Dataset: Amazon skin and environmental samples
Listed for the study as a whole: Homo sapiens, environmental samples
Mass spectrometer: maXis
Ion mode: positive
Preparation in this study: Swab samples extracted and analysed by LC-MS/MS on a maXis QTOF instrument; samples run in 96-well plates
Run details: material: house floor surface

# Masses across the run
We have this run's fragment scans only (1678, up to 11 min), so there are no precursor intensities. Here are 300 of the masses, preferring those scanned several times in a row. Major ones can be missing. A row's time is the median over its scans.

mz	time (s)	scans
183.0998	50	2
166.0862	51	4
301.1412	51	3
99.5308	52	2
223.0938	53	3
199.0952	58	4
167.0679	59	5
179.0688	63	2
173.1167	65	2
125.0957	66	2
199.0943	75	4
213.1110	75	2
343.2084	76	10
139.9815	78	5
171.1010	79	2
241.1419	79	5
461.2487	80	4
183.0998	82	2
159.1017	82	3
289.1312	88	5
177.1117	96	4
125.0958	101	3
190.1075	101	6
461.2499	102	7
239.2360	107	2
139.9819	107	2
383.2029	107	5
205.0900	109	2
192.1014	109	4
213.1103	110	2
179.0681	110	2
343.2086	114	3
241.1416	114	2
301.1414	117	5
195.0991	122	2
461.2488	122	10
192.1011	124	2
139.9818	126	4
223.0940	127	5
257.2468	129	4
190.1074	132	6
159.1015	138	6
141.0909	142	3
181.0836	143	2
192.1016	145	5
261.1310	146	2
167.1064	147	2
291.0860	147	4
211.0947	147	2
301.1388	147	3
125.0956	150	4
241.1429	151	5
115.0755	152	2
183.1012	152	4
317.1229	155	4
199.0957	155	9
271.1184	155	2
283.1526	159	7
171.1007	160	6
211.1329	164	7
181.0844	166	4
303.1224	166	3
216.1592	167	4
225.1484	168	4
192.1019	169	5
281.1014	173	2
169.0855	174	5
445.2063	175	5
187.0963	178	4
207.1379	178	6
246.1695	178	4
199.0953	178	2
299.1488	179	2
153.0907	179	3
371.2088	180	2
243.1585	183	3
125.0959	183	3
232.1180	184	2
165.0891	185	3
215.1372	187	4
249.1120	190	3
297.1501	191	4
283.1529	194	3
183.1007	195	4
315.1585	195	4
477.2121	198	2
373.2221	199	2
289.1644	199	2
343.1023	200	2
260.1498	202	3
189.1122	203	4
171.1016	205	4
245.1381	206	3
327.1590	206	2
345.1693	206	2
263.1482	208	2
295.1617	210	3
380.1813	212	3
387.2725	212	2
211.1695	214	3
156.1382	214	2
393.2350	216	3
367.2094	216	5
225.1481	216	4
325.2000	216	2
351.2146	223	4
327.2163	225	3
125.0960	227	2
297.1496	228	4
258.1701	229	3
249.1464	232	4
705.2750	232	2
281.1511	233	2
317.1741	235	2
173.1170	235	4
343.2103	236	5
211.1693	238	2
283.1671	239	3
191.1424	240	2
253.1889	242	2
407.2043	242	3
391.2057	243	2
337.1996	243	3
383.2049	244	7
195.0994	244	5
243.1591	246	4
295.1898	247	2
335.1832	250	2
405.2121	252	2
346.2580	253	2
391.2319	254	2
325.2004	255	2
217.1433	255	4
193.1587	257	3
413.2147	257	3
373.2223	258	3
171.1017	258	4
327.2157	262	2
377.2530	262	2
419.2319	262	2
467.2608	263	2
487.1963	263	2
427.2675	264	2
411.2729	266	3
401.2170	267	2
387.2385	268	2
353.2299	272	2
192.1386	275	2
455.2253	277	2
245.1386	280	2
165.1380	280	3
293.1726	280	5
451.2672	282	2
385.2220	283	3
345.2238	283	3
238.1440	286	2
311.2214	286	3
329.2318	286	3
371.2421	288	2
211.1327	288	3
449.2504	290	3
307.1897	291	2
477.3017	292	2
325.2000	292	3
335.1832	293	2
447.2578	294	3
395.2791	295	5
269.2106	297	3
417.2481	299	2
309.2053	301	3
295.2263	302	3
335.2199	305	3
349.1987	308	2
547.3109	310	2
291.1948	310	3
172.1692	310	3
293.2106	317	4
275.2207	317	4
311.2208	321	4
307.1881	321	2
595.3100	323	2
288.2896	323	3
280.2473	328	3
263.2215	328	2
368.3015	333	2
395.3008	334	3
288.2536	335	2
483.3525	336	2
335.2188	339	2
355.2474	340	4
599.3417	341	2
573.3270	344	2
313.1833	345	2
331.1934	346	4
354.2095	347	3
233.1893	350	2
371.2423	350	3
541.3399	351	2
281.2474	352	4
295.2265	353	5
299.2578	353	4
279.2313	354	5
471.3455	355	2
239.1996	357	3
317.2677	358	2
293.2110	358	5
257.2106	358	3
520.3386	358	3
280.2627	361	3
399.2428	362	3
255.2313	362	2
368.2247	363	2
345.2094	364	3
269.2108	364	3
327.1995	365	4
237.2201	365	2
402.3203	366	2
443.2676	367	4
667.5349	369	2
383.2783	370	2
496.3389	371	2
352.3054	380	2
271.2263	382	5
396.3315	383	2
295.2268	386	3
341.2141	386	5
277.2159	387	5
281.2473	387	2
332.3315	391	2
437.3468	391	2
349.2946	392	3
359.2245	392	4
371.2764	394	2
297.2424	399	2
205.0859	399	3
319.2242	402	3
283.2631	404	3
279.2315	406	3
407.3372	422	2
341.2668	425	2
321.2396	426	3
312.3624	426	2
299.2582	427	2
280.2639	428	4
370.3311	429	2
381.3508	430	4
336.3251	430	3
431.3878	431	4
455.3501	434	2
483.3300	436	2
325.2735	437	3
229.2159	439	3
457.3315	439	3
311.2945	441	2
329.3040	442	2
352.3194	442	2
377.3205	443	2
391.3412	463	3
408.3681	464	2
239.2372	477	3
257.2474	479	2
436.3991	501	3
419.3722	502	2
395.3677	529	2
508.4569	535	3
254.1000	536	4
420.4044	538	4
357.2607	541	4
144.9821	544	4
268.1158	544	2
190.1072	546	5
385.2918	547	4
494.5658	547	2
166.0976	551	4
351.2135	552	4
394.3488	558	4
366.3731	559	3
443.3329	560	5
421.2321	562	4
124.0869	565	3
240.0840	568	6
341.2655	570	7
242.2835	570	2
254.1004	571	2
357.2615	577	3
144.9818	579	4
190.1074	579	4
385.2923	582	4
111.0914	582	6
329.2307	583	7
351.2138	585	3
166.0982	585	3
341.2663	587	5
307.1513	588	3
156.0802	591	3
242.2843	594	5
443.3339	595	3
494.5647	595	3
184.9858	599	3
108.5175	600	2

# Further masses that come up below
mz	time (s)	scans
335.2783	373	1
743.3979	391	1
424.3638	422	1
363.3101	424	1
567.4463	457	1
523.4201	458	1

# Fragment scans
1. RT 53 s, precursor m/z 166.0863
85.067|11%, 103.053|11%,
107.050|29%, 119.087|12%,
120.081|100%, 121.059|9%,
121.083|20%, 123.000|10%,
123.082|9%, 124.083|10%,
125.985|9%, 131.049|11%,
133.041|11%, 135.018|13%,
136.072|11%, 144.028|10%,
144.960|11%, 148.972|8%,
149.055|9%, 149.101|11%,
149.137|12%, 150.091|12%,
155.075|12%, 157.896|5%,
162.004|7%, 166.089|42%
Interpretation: Ion C9H12NO2+, likely [M+H]+ of C9H11NO2; structure open.

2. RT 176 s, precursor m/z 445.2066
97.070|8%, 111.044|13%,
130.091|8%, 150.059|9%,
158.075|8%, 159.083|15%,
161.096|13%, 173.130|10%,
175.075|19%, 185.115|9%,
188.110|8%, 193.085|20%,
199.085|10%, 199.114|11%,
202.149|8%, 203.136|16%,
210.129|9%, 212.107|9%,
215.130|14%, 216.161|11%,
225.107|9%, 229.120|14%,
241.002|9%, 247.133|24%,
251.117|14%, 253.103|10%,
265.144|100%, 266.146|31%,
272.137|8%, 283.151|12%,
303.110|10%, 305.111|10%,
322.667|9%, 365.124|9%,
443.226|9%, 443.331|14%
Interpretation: Likely dihydrophaseic acid 4-O-glucoside, CC(C=CC1(O)C2(C)COC1(C)CC(OC1OC(CO)C(O)C(O)C1O)C2)=CC(=O)O or a close isomer (C21H32O10, [M+H]+). Estimated probability 0.83.
Fragment ions:
- 111.044 C6H7O2+
- 161.096 C11H13O+
- 175.075 C11H11O2+
- 193.085 C11H13O3+
- 247.133 C15H19O3+ (loss of C6H14O7)
- 265.144 C15H21O4+ (loss of C6H12O6)
- 365.124 C18H21O8+

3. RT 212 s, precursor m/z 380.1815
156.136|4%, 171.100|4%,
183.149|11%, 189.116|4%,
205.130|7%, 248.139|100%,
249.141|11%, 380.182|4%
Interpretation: Tentatively CCCCCC(=O)Cc1cnc2ccn(C3OC(CO)C(O)C3O)c(=O)n12 (C18H25N3O6, [M+H]+). Estimated probability 0.57.
Chance of each structure for C18H25N3O6 [M+H]+:
- 57% CCCCCC(=O)Cc1cnc2ccn(C3OC(CO)C(O)C3O)c(=O)n12
- 43% something else
Fragment ions:
- 183.149 C10H19N2O+ (loss of C8H7NO5)
- 248.139 C13H18N3O2+ (loss of C5H8O4)
- 380.182 C18H26N3O6+ precursor

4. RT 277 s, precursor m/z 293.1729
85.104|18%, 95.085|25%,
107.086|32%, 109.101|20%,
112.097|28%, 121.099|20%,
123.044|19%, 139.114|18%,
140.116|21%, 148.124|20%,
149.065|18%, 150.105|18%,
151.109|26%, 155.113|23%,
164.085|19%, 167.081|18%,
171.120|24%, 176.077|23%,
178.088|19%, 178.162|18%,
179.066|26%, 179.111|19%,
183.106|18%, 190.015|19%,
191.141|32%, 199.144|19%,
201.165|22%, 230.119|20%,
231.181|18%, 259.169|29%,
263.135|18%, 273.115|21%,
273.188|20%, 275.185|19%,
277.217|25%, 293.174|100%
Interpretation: Ion C15H26NaO4+, likely [M+Na]+ of C15H26O4; structure open.

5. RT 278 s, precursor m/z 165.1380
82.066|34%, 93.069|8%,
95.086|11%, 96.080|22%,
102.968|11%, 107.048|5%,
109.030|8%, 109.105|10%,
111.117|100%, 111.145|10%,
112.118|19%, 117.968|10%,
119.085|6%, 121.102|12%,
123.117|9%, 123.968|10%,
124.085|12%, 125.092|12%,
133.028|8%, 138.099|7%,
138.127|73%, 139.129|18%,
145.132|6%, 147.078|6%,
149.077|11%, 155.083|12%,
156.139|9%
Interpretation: Ion C10H17N2+, likely [M+H]+ of C10H16N2; structure open. Estimated probability 0.91.
Fragment ions:
- 82.066 C5H8N+ (loss of C5H9N)
- 93.069 C7H9+ (loss of C3H8N2)
- 95.086 C7H11+ (loss of C3H6N2)
- 96.080 C6H10N+ (loss of C4H7N)
- 111.117 C8H15+ (loss of C2H2N2)
- 119.085 C9H11+ (loss of CH6N2)
- 121.102 C9H13+ (loss of CH4N2)
- 123.117 C9H15+ (loss of CH2N2)
- 138.127 C9H16N+ (loss of HCN)

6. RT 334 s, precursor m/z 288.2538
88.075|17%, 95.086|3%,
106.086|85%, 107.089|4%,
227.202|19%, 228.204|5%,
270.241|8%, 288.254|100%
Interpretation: [M+H]+ of C16H33NO3: Lauryl diethanolamide, CCCCCCCCCCCC(=O)N(CCO)CCO, or an isomer much like it. Estimated probability 0.95.
Chance of each structure for C16H33NO3 [M+H]+:
- 15% Lauryl diethanolamide, CCCCCCCCCCCC(=O)N(CCO)CCO
- 85% something else
Fragment ions:
- 88.075 C4H10NO+
- 106.086 C4H12NO2+ (loss of C12H22O)
- 227.202 C14H27O2+ (loss of C2H7NO)
- 270.241 C16H32NO2+ (loss of H2O)
- 288.254 C16H34NO3+ precursor

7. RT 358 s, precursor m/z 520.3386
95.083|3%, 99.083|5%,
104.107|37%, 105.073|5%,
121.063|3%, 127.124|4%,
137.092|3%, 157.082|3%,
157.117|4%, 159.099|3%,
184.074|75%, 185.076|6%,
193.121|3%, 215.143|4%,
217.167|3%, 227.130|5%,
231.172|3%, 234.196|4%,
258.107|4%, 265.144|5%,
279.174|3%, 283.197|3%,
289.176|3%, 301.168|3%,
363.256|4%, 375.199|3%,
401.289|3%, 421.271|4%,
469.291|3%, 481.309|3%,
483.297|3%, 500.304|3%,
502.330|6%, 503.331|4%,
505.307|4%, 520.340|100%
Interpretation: [M+H]+ of LPC 18:2, C26H50NO7P (rule-based lipid annotation). The chain is known only by its carbons and double bonds.
Fragment ions:
- 104.107 C5H14NO+
- 184.074 C5H15NO4P+
- 215.143 C15H19O+
- 265.144 C15H21O4+
- 421.271 C21H42O6P+ (loss of C5H9NO)
- 502.330 C26H49NO6P+ (loss of H2O)
- 520.340 C26H51NO7P+ precursor

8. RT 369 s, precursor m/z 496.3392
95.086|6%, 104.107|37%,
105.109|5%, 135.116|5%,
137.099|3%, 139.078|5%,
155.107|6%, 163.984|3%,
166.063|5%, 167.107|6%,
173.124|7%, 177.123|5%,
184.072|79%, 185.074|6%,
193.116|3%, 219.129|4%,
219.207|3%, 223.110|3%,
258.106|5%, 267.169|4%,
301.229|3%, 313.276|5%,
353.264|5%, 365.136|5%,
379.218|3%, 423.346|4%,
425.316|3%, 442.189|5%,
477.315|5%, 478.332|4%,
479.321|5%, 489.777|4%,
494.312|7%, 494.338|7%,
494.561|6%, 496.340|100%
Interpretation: lysophosphatidylcholine; LPC 16:0; C24H50NO7P; [M+H]+.
Fragment ions:
- 95.086 C7H11+
- 104.107 C5H14NO+
- 155.107 C9H15O2+
- 166.063 C5H13NO3P+
- 167.107 C10H15O2+
- 223.110 C9H20O4P+
- 478.332 C24H49NO6P+ (loss of H2O)

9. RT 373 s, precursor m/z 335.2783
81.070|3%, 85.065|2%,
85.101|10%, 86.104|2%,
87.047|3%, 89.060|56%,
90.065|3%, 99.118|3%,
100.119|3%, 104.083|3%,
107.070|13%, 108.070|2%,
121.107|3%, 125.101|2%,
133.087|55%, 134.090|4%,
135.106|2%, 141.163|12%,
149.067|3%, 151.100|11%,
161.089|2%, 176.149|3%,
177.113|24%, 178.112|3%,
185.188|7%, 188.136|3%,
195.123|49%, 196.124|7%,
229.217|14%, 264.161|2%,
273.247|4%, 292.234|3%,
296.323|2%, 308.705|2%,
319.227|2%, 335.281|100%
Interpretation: [M+H]+ of C18H38O5; a weak lead is 2-[2-[2-(2-decoxyethoxy)ethoxy]ethoxy]ethanol, CCCCCCCCCCOCCOCCOCCOCCO or something close to it. Estimated probability 0.53. Likely class: Organooxygen compounds.
Fragment ions:
- 81.070 C6H9+
- 85.065 C5H9O+
- 85.101 C6H13+
- 99.118 C7H15+
- 107.070 C4H11O3+
- 195.123 C8H19O5+ (loss of C10H20)
- 229.217 C14H29O2+ (loss of C4H10O3)
- 335.281 C18H39O5+ precursor

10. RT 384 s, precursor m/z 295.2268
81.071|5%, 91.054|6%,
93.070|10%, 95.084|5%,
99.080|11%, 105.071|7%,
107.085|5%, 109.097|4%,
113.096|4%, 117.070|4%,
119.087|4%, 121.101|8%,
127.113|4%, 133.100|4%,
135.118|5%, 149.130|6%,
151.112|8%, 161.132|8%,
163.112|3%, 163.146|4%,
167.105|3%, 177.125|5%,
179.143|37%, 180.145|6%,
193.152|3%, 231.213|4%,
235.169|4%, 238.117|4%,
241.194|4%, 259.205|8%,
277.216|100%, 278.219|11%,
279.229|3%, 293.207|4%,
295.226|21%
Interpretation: Lipid FA 18:3;O (C18H30O3, [M+H]+), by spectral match. Only the carbons, unsaturation and extra oxygens of the chain are known. Class: fatty acid.
Fragment ions:
- 81.071 C6H9+
- 91.054 C7H7+
- 93.070 C7H9+
- 99.080 C6H11O+ (loss of C12H20O2)
- 107.085 C8H11+ (loss of C10H20O3)
- 117.070 C9H9+
- 121.101 C9H13+ (loss of C9H18O3)
- 135.118 C10H15+ (loss of C8H16O3)
- 151.112 C10H15O+ (loss of C8H16O2)
- 161.132 C12H17+ (loss of C6H14O3)
- 163.112 C11H15O+ (loss of C7H16O2)
- 179.143 C12H19O+ (loss of C6H12O2)
- 235.169 C15H23O2+ (loss of C3H8O)
- 241.194 C18H25+ (loss of 3 H2O)
- 259.205 C18H27O+ (loss of 2 H2O)
- 277.216 C18H29O2+ (loss of H2O)
- 295.226 C18H31O3+ precursor

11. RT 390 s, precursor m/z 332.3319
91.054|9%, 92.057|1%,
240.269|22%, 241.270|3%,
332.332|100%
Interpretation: [M]+ of C23H42N: Benzyl-dimethyl-tetradecylammonium, CCCCCCCCCCCCCC[N+](C)(C)Cc1ccccc1, or an isomer much like it. Estimated probability 0.97. Likely class: Benzene and substituted derivatives.
Fragment ions:
- 91.054 C7H7+
- 240.269 C16H34N+ (loss of C7H8)
- 332.332 C23H42N+ precursor

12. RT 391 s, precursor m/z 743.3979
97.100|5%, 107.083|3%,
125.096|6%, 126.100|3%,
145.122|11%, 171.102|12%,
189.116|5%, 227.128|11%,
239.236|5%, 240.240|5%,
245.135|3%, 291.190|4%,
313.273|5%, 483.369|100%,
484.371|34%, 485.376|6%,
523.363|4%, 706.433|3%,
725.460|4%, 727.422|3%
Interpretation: Tentatively the lipid PI 25:1;O2 (C34H63O15P, [M+H]+). Estimated probability 0.64.
Fragment ions:
- 97.100 C7H13+
- 125.096 C8H13O+
- 145.122 C8H17O2+
- 171.102 C9H15O3+
- 227.128 C12H19O4+
- 239.236 C16H31O+
- 313.273 C19H37O3+
- 483.369 C28H51O6+

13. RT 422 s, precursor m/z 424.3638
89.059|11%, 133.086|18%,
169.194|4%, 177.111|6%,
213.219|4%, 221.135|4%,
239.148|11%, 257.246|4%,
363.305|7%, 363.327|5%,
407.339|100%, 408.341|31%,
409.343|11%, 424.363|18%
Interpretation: Likely Laureth-5, CCCCCCCCCCCCOCCOCCOCCOCCOCCO or a close isomer (C22H46O6, [M+NH4]+). Estimated probability 0.78. Likely class: Organooxygen compounds.
Fragment ions:
- 239.148 C10H23O6+ (loss of C12H27N)
- 407.339 C22H47O6+ (loss of NH3)
- 424.363 C22H50NO6+ precursor

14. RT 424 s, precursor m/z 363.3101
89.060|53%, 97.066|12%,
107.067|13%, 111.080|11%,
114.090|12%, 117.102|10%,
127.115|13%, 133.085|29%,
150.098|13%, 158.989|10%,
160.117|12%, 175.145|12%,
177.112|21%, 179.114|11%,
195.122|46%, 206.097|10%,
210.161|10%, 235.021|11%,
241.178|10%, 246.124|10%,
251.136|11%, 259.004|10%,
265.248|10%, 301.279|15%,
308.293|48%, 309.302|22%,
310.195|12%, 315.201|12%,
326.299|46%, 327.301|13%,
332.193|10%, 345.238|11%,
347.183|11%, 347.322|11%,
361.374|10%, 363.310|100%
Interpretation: [M+H]+ of C20H42O5; a weak lead is 3,6,9,12-Tetraoxatetracosan-1-ol, CCCCCCCCCCCCOCCOCCOCCOCCO or something close to it.

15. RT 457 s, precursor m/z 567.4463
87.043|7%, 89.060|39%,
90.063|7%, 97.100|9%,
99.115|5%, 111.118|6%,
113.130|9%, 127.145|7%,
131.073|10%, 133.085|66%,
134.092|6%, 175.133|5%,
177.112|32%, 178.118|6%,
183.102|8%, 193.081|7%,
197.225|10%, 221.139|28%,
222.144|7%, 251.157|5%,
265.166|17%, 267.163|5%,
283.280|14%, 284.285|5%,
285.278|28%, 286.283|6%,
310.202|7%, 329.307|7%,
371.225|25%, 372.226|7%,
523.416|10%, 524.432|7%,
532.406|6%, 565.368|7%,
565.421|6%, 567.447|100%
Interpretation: [M+H]+ of C30H62O9; a weak lead is CCCCCCCCCCCCCCOCCOCCOCCOCCOCCOCCOCCOCCO or something close to it. Estimated probability 0.51. Likely class: Organooxygen compounds.
Chance of each structure for C30H62O9 [M+H]+:
- 29% CCCCCCCCCCCCCCOCCOCCOCCOCCOCCOCCOCCOCCO
- 71% something else
Fragment ions:
- 87.043 C4H7O2+
- 89.060 C4H9O2+
- 97.100 C7H13+
- 111.118 C8H15+
- 133.085 C6H13O3+
- 175.133 C9H19O3+
- 177.112 C8H17O4+
- 183.102 C10H15O3+
- 221.139 C10H21O5+
- 265.166 C12H25O6+
- 285.278 C18H37O2+
- 329.307 C20H41O3+
- 371.225 C16H35O9+ (loss of C14H28)
- 567.447 C30H63O9+ precursor

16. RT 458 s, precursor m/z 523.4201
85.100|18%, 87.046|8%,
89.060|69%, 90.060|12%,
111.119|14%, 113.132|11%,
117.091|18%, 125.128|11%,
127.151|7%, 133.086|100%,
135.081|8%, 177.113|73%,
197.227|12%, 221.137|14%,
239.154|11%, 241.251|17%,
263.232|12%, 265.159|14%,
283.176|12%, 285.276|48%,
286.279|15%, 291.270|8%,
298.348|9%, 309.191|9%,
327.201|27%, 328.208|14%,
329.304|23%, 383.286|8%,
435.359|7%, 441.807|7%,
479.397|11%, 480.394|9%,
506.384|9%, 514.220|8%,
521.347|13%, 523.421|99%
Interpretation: [M+H]+ of C28H58O8; a weak lead is CCCCCCCCCCCCCCOCCOCCOCCOCCOCCOCCOCCO or something close to it. Estimated probability 0.51. Likely class: Organooxygen compounds.
Chance of each structure for C28H58O8 [M+H]+:
- 42% CCCCCCCCCCCCCCOCCOCCOCCOCCOCCOCCOCCO
- 58% something else
Fragment ions:
- 113.132 C8H17+
- 117.091 C6H13O2+
- 135.081 C9H11O+
- 197.227 C14H29+
- 283.176 C12H27O7+
- 309.191 C14H29O7+
- 327.201 C14H31O8+ (loss of C14H28)
- 329.304 C20H41O3+ (loss of C8H18O5)
- 479.397 C26H55O7+ (loss of C2H4O)
- 523.421 C28H59O8+ precursor

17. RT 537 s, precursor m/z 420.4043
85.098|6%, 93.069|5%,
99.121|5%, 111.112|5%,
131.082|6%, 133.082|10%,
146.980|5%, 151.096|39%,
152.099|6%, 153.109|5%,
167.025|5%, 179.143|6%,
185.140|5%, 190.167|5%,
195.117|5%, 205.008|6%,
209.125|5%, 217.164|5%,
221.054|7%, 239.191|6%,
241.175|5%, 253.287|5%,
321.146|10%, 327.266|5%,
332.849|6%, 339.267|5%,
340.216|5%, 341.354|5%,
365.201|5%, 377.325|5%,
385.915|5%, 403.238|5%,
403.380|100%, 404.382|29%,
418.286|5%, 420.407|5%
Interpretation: Ion C24H54NO4+, likely [M+NH4]+ of C24H50O4; structure open. Estimated probability 0.74.
Chance of each structure for C24H50O4 [M+NH4]+:
- 38% 2-[2-(2-octadecoxyethoxy)ethoxy]ethanol, CCCCCCCCCCCCCCCCCCOCCOCCOCCO
- 62% something else
Fragment ions:
- 93.069 C7H9+
- 151.096 C6H15O4+
- 179.143 C12H19O+
- 403.380 C24H51O4+ (loss of NH3)
- 420.407 C24H54NO4+ precursor

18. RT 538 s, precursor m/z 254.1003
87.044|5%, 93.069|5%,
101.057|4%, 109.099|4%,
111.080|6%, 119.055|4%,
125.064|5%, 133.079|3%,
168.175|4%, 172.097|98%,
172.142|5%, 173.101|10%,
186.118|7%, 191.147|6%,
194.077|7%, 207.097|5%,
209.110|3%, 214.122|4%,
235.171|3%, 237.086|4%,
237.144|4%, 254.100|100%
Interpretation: Ion C10H17NNaO5+, likely [M+Na]+ of C10H17NO5; structure open. Estimated probability 0.72. Likely class: Carboxylic acids and derivatives. A better scan would help confirm this.
Chance of each structure for C10H17NO5 [M+Na]+:
- 28% 2-[acetyl(2-acetyloxyethyl)amino]ethyl acetate, CC(=O)OCCN(CCOC(C)=O)C(C)=O
- 5% CC(=O)OC1CN2CCC(O)C2C(O)C1O
- 4% (2-acetamido-3-acetyloxy-2-methylpropyl) acetate, CC(=O)NC(C)(COC(C)=O)COC(C)=O
- 3% CC(=O)OC1CCN2CC(O)C(O)C(O)C12
- 60% something else
Fragment ions:
- 87.044 C4H7O2+ (loss of C6H10NNaO3)
- 93.069 C7H9+ (loss of C3H8NNaO5)
- 111.080 C7H11O+ (loss of C3H6NNaO4)
- 172.097 C8H14NO3+ (loss of C2H3NaO2)
- 254.100 C10H17NNaO5+ precursor

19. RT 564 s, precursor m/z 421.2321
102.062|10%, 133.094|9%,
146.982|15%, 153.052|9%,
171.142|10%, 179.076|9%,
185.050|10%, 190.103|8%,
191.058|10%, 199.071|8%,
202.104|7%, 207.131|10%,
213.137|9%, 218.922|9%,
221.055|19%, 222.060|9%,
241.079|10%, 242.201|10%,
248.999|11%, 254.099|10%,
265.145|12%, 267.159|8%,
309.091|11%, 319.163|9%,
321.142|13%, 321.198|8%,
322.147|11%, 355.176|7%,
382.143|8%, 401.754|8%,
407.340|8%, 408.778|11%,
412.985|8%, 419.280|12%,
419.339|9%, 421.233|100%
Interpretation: Tentatively Tri(butoxyethyl)phosphate, CCCCOCCOP(=O)(OCCOCCCC)OCCOCCCC (C18H39O7P, [M+Na]+).

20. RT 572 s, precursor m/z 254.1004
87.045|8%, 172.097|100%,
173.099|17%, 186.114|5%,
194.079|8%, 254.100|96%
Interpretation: Tentatively 2-[acetyl(2-acetyloxyethyl)amino]ethyl acetate, CC(=O)OCCN(CCOC(C)=O)C(C)=O (C10H17NO5, [M+Na]+). Estimated probability 0.63. Likely class: Carboxylic acids and derivatives.
Chance of each structure for C10H17NO5 [M+Na]+:
- 63% 2-[acetyl(2-acetyloxyethyl)amino]ethyl acetate, CC(=O)OCCN(CCOC(C)=O)C(C)=O
- 37% something else
Fragment ions:
- 87.045 C4H7O2+ (loss of C6H10NNaO3)
- 172.097 C8H14NO3+ (loss of C2H3NaO2)
- 186.114 C9H16NO3+ (loss of CHNaO2)
- 194.079 C8H13NNaO3+ (loss of C2H4O2)
- 254.100 C10H17NNaO5+ precursor

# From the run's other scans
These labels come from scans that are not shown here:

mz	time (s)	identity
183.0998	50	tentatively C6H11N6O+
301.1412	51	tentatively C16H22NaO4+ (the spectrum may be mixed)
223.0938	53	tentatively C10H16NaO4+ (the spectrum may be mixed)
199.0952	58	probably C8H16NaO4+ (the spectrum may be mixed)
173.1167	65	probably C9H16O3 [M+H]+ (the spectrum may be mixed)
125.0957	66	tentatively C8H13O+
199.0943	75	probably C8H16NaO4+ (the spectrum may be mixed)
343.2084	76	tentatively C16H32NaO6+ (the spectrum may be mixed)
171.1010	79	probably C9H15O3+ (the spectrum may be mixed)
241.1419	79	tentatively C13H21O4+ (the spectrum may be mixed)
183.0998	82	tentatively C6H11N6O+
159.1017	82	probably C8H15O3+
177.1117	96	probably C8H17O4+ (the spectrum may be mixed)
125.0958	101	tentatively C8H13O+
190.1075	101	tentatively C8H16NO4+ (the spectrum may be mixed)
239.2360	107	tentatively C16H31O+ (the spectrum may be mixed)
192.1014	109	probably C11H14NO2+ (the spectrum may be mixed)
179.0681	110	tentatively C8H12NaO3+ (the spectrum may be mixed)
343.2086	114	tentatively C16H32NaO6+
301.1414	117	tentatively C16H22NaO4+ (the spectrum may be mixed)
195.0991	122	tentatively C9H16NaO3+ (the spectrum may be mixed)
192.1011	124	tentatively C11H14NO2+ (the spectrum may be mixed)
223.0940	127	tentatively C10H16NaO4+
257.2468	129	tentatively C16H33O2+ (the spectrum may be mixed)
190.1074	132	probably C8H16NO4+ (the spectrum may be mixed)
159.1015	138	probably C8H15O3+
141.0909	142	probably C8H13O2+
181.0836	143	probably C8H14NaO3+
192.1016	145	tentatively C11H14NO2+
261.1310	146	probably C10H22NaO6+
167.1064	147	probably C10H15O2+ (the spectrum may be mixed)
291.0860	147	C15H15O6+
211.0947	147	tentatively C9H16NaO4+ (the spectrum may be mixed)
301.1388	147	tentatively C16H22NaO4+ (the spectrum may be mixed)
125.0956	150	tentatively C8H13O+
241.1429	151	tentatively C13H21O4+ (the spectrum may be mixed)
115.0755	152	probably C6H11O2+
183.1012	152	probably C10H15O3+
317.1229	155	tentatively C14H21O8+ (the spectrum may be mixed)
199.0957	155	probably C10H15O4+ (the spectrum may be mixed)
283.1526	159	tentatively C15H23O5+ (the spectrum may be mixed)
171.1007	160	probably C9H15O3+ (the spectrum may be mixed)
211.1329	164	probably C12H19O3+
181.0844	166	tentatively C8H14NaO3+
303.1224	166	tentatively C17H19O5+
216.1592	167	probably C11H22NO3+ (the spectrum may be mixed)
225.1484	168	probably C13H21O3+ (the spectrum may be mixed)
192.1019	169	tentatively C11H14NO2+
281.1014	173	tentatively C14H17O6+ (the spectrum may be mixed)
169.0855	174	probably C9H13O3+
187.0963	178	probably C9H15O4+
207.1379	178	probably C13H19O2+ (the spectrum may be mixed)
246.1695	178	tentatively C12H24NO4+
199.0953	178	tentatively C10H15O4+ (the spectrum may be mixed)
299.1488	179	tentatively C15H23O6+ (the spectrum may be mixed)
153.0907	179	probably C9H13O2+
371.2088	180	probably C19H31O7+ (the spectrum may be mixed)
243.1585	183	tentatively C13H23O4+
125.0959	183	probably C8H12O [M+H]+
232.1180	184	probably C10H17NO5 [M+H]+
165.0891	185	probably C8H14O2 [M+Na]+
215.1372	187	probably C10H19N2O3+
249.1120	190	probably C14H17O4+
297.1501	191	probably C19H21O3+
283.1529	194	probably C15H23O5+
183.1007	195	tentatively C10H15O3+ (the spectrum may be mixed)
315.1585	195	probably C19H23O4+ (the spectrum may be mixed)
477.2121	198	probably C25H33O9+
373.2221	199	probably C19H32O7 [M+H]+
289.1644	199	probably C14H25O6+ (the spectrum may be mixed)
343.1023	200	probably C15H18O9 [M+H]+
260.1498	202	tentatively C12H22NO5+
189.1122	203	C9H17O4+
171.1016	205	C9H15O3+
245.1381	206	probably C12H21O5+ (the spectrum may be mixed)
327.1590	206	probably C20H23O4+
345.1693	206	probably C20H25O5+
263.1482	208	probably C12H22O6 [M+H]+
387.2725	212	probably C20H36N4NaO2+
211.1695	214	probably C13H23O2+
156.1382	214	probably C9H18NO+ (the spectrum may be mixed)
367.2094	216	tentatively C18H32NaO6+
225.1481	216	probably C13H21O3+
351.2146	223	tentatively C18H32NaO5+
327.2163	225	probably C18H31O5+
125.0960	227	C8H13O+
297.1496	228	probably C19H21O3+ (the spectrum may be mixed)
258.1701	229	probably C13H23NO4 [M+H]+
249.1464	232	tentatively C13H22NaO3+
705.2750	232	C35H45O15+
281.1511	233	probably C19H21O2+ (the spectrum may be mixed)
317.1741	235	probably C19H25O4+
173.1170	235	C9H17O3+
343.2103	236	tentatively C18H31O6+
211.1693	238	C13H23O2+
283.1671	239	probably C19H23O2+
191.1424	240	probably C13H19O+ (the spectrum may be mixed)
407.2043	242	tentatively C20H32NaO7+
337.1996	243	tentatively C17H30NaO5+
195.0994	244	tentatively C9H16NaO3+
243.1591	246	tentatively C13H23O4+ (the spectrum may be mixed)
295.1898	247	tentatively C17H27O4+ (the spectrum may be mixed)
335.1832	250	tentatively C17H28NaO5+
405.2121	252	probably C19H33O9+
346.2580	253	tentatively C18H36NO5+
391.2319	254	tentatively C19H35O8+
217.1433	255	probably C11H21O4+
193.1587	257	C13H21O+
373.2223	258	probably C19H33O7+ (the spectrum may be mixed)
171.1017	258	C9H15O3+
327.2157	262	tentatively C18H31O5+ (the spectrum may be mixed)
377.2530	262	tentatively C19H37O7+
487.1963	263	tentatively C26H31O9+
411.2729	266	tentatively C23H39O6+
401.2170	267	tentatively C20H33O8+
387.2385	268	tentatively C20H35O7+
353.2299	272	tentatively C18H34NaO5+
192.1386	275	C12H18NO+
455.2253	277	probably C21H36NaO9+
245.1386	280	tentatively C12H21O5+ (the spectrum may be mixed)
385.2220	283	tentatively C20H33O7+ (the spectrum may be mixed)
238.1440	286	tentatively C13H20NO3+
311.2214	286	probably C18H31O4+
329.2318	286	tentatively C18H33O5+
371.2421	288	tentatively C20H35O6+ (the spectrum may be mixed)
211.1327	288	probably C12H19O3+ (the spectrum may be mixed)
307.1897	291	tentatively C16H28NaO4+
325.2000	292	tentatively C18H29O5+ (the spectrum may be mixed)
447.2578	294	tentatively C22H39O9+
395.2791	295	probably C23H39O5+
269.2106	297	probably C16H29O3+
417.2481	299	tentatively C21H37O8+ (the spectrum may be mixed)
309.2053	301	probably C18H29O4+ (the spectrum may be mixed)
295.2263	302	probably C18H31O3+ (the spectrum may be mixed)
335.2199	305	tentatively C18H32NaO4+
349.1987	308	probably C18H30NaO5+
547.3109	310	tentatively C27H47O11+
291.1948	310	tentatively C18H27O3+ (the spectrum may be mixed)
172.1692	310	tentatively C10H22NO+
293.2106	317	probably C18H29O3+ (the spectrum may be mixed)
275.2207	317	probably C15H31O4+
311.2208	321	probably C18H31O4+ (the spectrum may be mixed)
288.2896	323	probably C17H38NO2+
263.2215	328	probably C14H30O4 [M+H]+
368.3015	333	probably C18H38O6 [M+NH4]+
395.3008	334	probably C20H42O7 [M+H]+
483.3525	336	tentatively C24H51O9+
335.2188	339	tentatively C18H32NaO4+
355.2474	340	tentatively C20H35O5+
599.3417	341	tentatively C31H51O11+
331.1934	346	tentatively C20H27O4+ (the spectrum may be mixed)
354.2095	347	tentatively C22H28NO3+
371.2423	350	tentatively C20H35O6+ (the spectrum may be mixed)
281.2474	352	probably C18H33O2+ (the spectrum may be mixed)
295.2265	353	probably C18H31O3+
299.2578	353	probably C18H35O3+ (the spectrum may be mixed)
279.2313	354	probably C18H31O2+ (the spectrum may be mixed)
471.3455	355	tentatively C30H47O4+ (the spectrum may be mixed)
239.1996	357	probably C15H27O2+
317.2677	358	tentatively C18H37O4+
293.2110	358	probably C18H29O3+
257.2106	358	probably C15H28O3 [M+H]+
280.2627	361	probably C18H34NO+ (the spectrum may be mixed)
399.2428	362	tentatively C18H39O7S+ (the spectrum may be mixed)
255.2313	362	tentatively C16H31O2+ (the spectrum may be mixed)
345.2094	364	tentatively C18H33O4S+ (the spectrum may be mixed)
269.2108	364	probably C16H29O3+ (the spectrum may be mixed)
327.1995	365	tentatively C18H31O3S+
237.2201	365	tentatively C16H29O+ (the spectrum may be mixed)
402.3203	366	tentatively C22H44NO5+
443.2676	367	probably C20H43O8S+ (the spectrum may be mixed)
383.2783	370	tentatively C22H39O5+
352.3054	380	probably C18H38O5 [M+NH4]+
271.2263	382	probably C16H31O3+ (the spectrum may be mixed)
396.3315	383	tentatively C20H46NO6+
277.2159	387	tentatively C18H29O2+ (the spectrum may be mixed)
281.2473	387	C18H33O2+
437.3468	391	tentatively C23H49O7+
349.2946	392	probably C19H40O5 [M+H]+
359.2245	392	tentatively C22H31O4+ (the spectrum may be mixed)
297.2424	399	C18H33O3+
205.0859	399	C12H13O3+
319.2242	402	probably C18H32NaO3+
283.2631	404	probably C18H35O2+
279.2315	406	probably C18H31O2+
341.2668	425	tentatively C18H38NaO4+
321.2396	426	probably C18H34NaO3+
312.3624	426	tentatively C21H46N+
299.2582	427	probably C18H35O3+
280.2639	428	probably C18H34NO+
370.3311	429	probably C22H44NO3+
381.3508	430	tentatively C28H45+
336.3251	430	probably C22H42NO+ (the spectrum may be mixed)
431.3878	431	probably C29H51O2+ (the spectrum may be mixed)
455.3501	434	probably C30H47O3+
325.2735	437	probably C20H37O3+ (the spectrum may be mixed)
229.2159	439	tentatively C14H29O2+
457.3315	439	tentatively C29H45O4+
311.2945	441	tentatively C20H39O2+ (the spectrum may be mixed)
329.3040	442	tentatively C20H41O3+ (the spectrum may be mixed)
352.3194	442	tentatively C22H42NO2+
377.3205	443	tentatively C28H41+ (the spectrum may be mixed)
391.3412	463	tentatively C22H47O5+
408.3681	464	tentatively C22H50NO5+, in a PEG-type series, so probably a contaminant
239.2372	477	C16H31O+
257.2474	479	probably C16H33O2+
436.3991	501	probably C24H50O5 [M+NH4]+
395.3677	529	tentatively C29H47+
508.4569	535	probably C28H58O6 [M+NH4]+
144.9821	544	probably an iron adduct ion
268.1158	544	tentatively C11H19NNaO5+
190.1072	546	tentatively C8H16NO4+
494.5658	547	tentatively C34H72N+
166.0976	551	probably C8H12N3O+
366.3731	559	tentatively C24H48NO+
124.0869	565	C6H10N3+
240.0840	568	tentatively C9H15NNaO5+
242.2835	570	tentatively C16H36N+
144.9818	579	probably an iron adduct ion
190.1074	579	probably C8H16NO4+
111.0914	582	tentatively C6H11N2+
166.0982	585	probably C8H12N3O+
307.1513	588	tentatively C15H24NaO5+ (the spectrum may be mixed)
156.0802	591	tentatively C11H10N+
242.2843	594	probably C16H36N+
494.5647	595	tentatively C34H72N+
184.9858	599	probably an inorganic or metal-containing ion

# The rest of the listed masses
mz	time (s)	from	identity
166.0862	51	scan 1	probably C9H11NO2 [M+H]+
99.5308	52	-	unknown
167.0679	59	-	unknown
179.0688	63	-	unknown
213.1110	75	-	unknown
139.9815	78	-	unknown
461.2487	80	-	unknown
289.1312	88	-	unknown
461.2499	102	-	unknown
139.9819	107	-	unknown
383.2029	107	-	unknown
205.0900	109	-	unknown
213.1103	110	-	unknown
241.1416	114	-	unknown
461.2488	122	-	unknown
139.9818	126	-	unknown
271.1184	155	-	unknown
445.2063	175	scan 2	likely dihydrophaseic acid 4-O-glucoside or an isomer, C21H32O10 [M+H]+
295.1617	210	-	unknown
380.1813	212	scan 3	tentatively CCCCCC(=O)Cc1cnc2ccn(C3OC(CO)C(O)C3O)c(=O)n12, C18H25N3O6 [M+H]+
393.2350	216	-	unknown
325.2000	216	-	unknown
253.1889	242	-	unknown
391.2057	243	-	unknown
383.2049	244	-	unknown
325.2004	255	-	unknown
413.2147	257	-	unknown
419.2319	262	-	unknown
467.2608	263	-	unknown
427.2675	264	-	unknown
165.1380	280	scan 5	probably C10H16N2 [M+H]+
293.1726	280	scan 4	probably C15H26O4 [M+Na]+
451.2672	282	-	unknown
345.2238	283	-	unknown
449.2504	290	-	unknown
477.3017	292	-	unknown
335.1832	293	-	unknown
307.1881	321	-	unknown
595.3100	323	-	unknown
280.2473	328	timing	probably [M+NH4]+ of the molecule that gives 263.2215 (C14H30O4)
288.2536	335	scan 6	Lauryl diethanolamide or an isomer, C16H33NO3 [M+H]+, usually a lab contaminant
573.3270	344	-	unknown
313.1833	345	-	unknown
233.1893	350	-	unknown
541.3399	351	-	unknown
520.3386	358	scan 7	LPC 18:2, C26H50NO7P [M+H]+
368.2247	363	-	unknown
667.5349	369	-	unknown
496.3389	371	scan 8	LPC 16:0, C24H50NO7P [M+H]+
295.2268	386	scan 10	putatively FA 18:3;O, C18H30O3 [M+H]+
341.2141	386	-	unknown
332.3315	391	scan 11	Benzyl-dimethyl-tetradecylammonium or an isomer, C23H42N [M]+, usually a lab contaminant
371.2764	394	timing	probably [M+Na]+ of the molecule that gives 349.2946 (C19H40O5)
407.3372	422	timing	probably [M+H]+ of the molecule that gives 424.3638 (likely Laureth-5 or an isomer), usually a lab contaminant
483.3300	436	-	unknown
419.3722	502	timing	probably [M+H]+ of the molecule that gives 436.3991 (C24H50O5)
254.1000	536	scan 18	probably C10H17NO5 [M+Na]+
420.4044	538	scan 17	probably C24H50O4 [M+NH4]+
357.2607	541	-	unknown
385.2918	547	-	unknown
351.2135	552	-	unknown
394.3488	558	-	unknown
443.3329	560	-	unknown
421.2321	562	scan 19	tentatively Tri(butoxyethyl)phosphate, C18H39O7P [M+Na]+, usually a lab contaminant
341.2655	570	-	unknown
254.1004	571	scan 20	tentatively 2-[acetyl(2-acetyloxyethyl)amino]ethyl acetate, C10H17NO5 [M+Na]+, usually a lab contaminant
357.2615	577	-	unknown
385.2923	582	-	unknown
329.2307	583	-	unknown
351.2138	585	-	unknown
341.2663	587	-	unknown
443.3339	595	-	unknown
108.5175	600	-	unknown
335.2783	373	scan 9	tentatively 2-[2-[2-(2-decoxyethoxy)ethoxy]ethoxy]ethanol or an isomer, C18H38O5 [M+H]+, usually a lab contaminant
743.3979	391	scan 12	tentatively PI 25:1;O2, C34H63O15P [M+H]+
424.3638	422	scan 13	likely Laureth-5 or an isomer, C22H46O6 [M+NH4]+, usually a lab contaminant
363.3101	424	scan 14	tentatively 3,6,9,12-Tetraoxatetracosan-1-ol or an isomer, C20H42O5 [M+H]+, usually a lab contaminant
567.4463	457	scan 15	tentatively CCCCCCCCCCCCCCOCCOCCOCCOCCOCCOCCOCCOCCO or an isomer, C30H62O9 [M+H]+, usually a lab contaminant
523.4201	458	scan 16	tentatively CCCCCCCCCCCCCCOCCOCCOCCOCCOCCOCCOCCO or an isomer, C28H58O8 [M+H]+, usually a lab contaminant

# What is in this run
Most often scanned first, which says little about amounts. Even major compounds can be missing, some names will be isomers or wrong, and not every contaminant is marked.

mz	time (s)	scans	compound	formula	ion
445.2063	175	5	likely dihydrophaseic acid 4-O-glucoside or an isomer	C21H32O10	[M+H]+
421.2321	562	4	tentatively Tri(butoxyethyl)phosphate, usually a lab contaminant	C18H39O7P	[M+Na]+
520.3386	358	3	LPC 18:2	C26H50NO7P	[M+H]+
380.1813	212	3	tentatively CCCCCC(=O)Cc1cnc2ccn(C3OC(CO)C(O)C3O)c(=O)n12	C18H25N3O6	[M+H]+
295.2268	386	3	putatively FA 18:3;O	C18H30O3	[M+H]+
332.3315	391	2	Benzyl-dimethyl-tetradecylammonium or an isomer, usually a lab contaminant	C23H42N	[M]+
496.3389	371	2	LPC 16:0	C24H50NO7P	[M+H]+
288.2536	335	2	Lauryl diethanolamide or an isomer, usually a lab contaminant	C16H33NO3	[M+H]+
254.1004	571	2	tentatively 2-[acetyl(2-acetyloxyethyl)amino]ethyl acetate, usually a lab contaminant	C10H17NO5	[M+Na]+
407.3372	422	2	likely Laureth-5 or an isomer, usually a lab contaminant	C22H46O6	probably [M+H]+
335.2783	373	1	tentatively 2-[2-[2-(2-decoxyethoxy)ethoxy]ethoxy]ethanol or an isomer, usually a lab contaminant	C18H38O5	[M+H]+
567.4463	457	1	tentatively CCCCCCCCCCCCCCOCCOCCOCCOCCOCCOCCOCCOCCO or an isomer, usually a lab contaminant	C30H62O9	[M+H]+
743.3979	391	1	tentatively PI 25:1;O2	C34H63O15P	[M+H]+
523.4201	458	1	tentatively CCCCCCCCCCCCCCOCCOCCOCCOCCOCCOCCOCCO or an isomer, usually a lab contaminant	C28H58O8	[M+H]+
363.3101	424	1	tentatively 3,6,9,12-Tetraoxatetracosan-1-ol or an isomer, usually a lab contaminant	C20H42O5	[M+H]+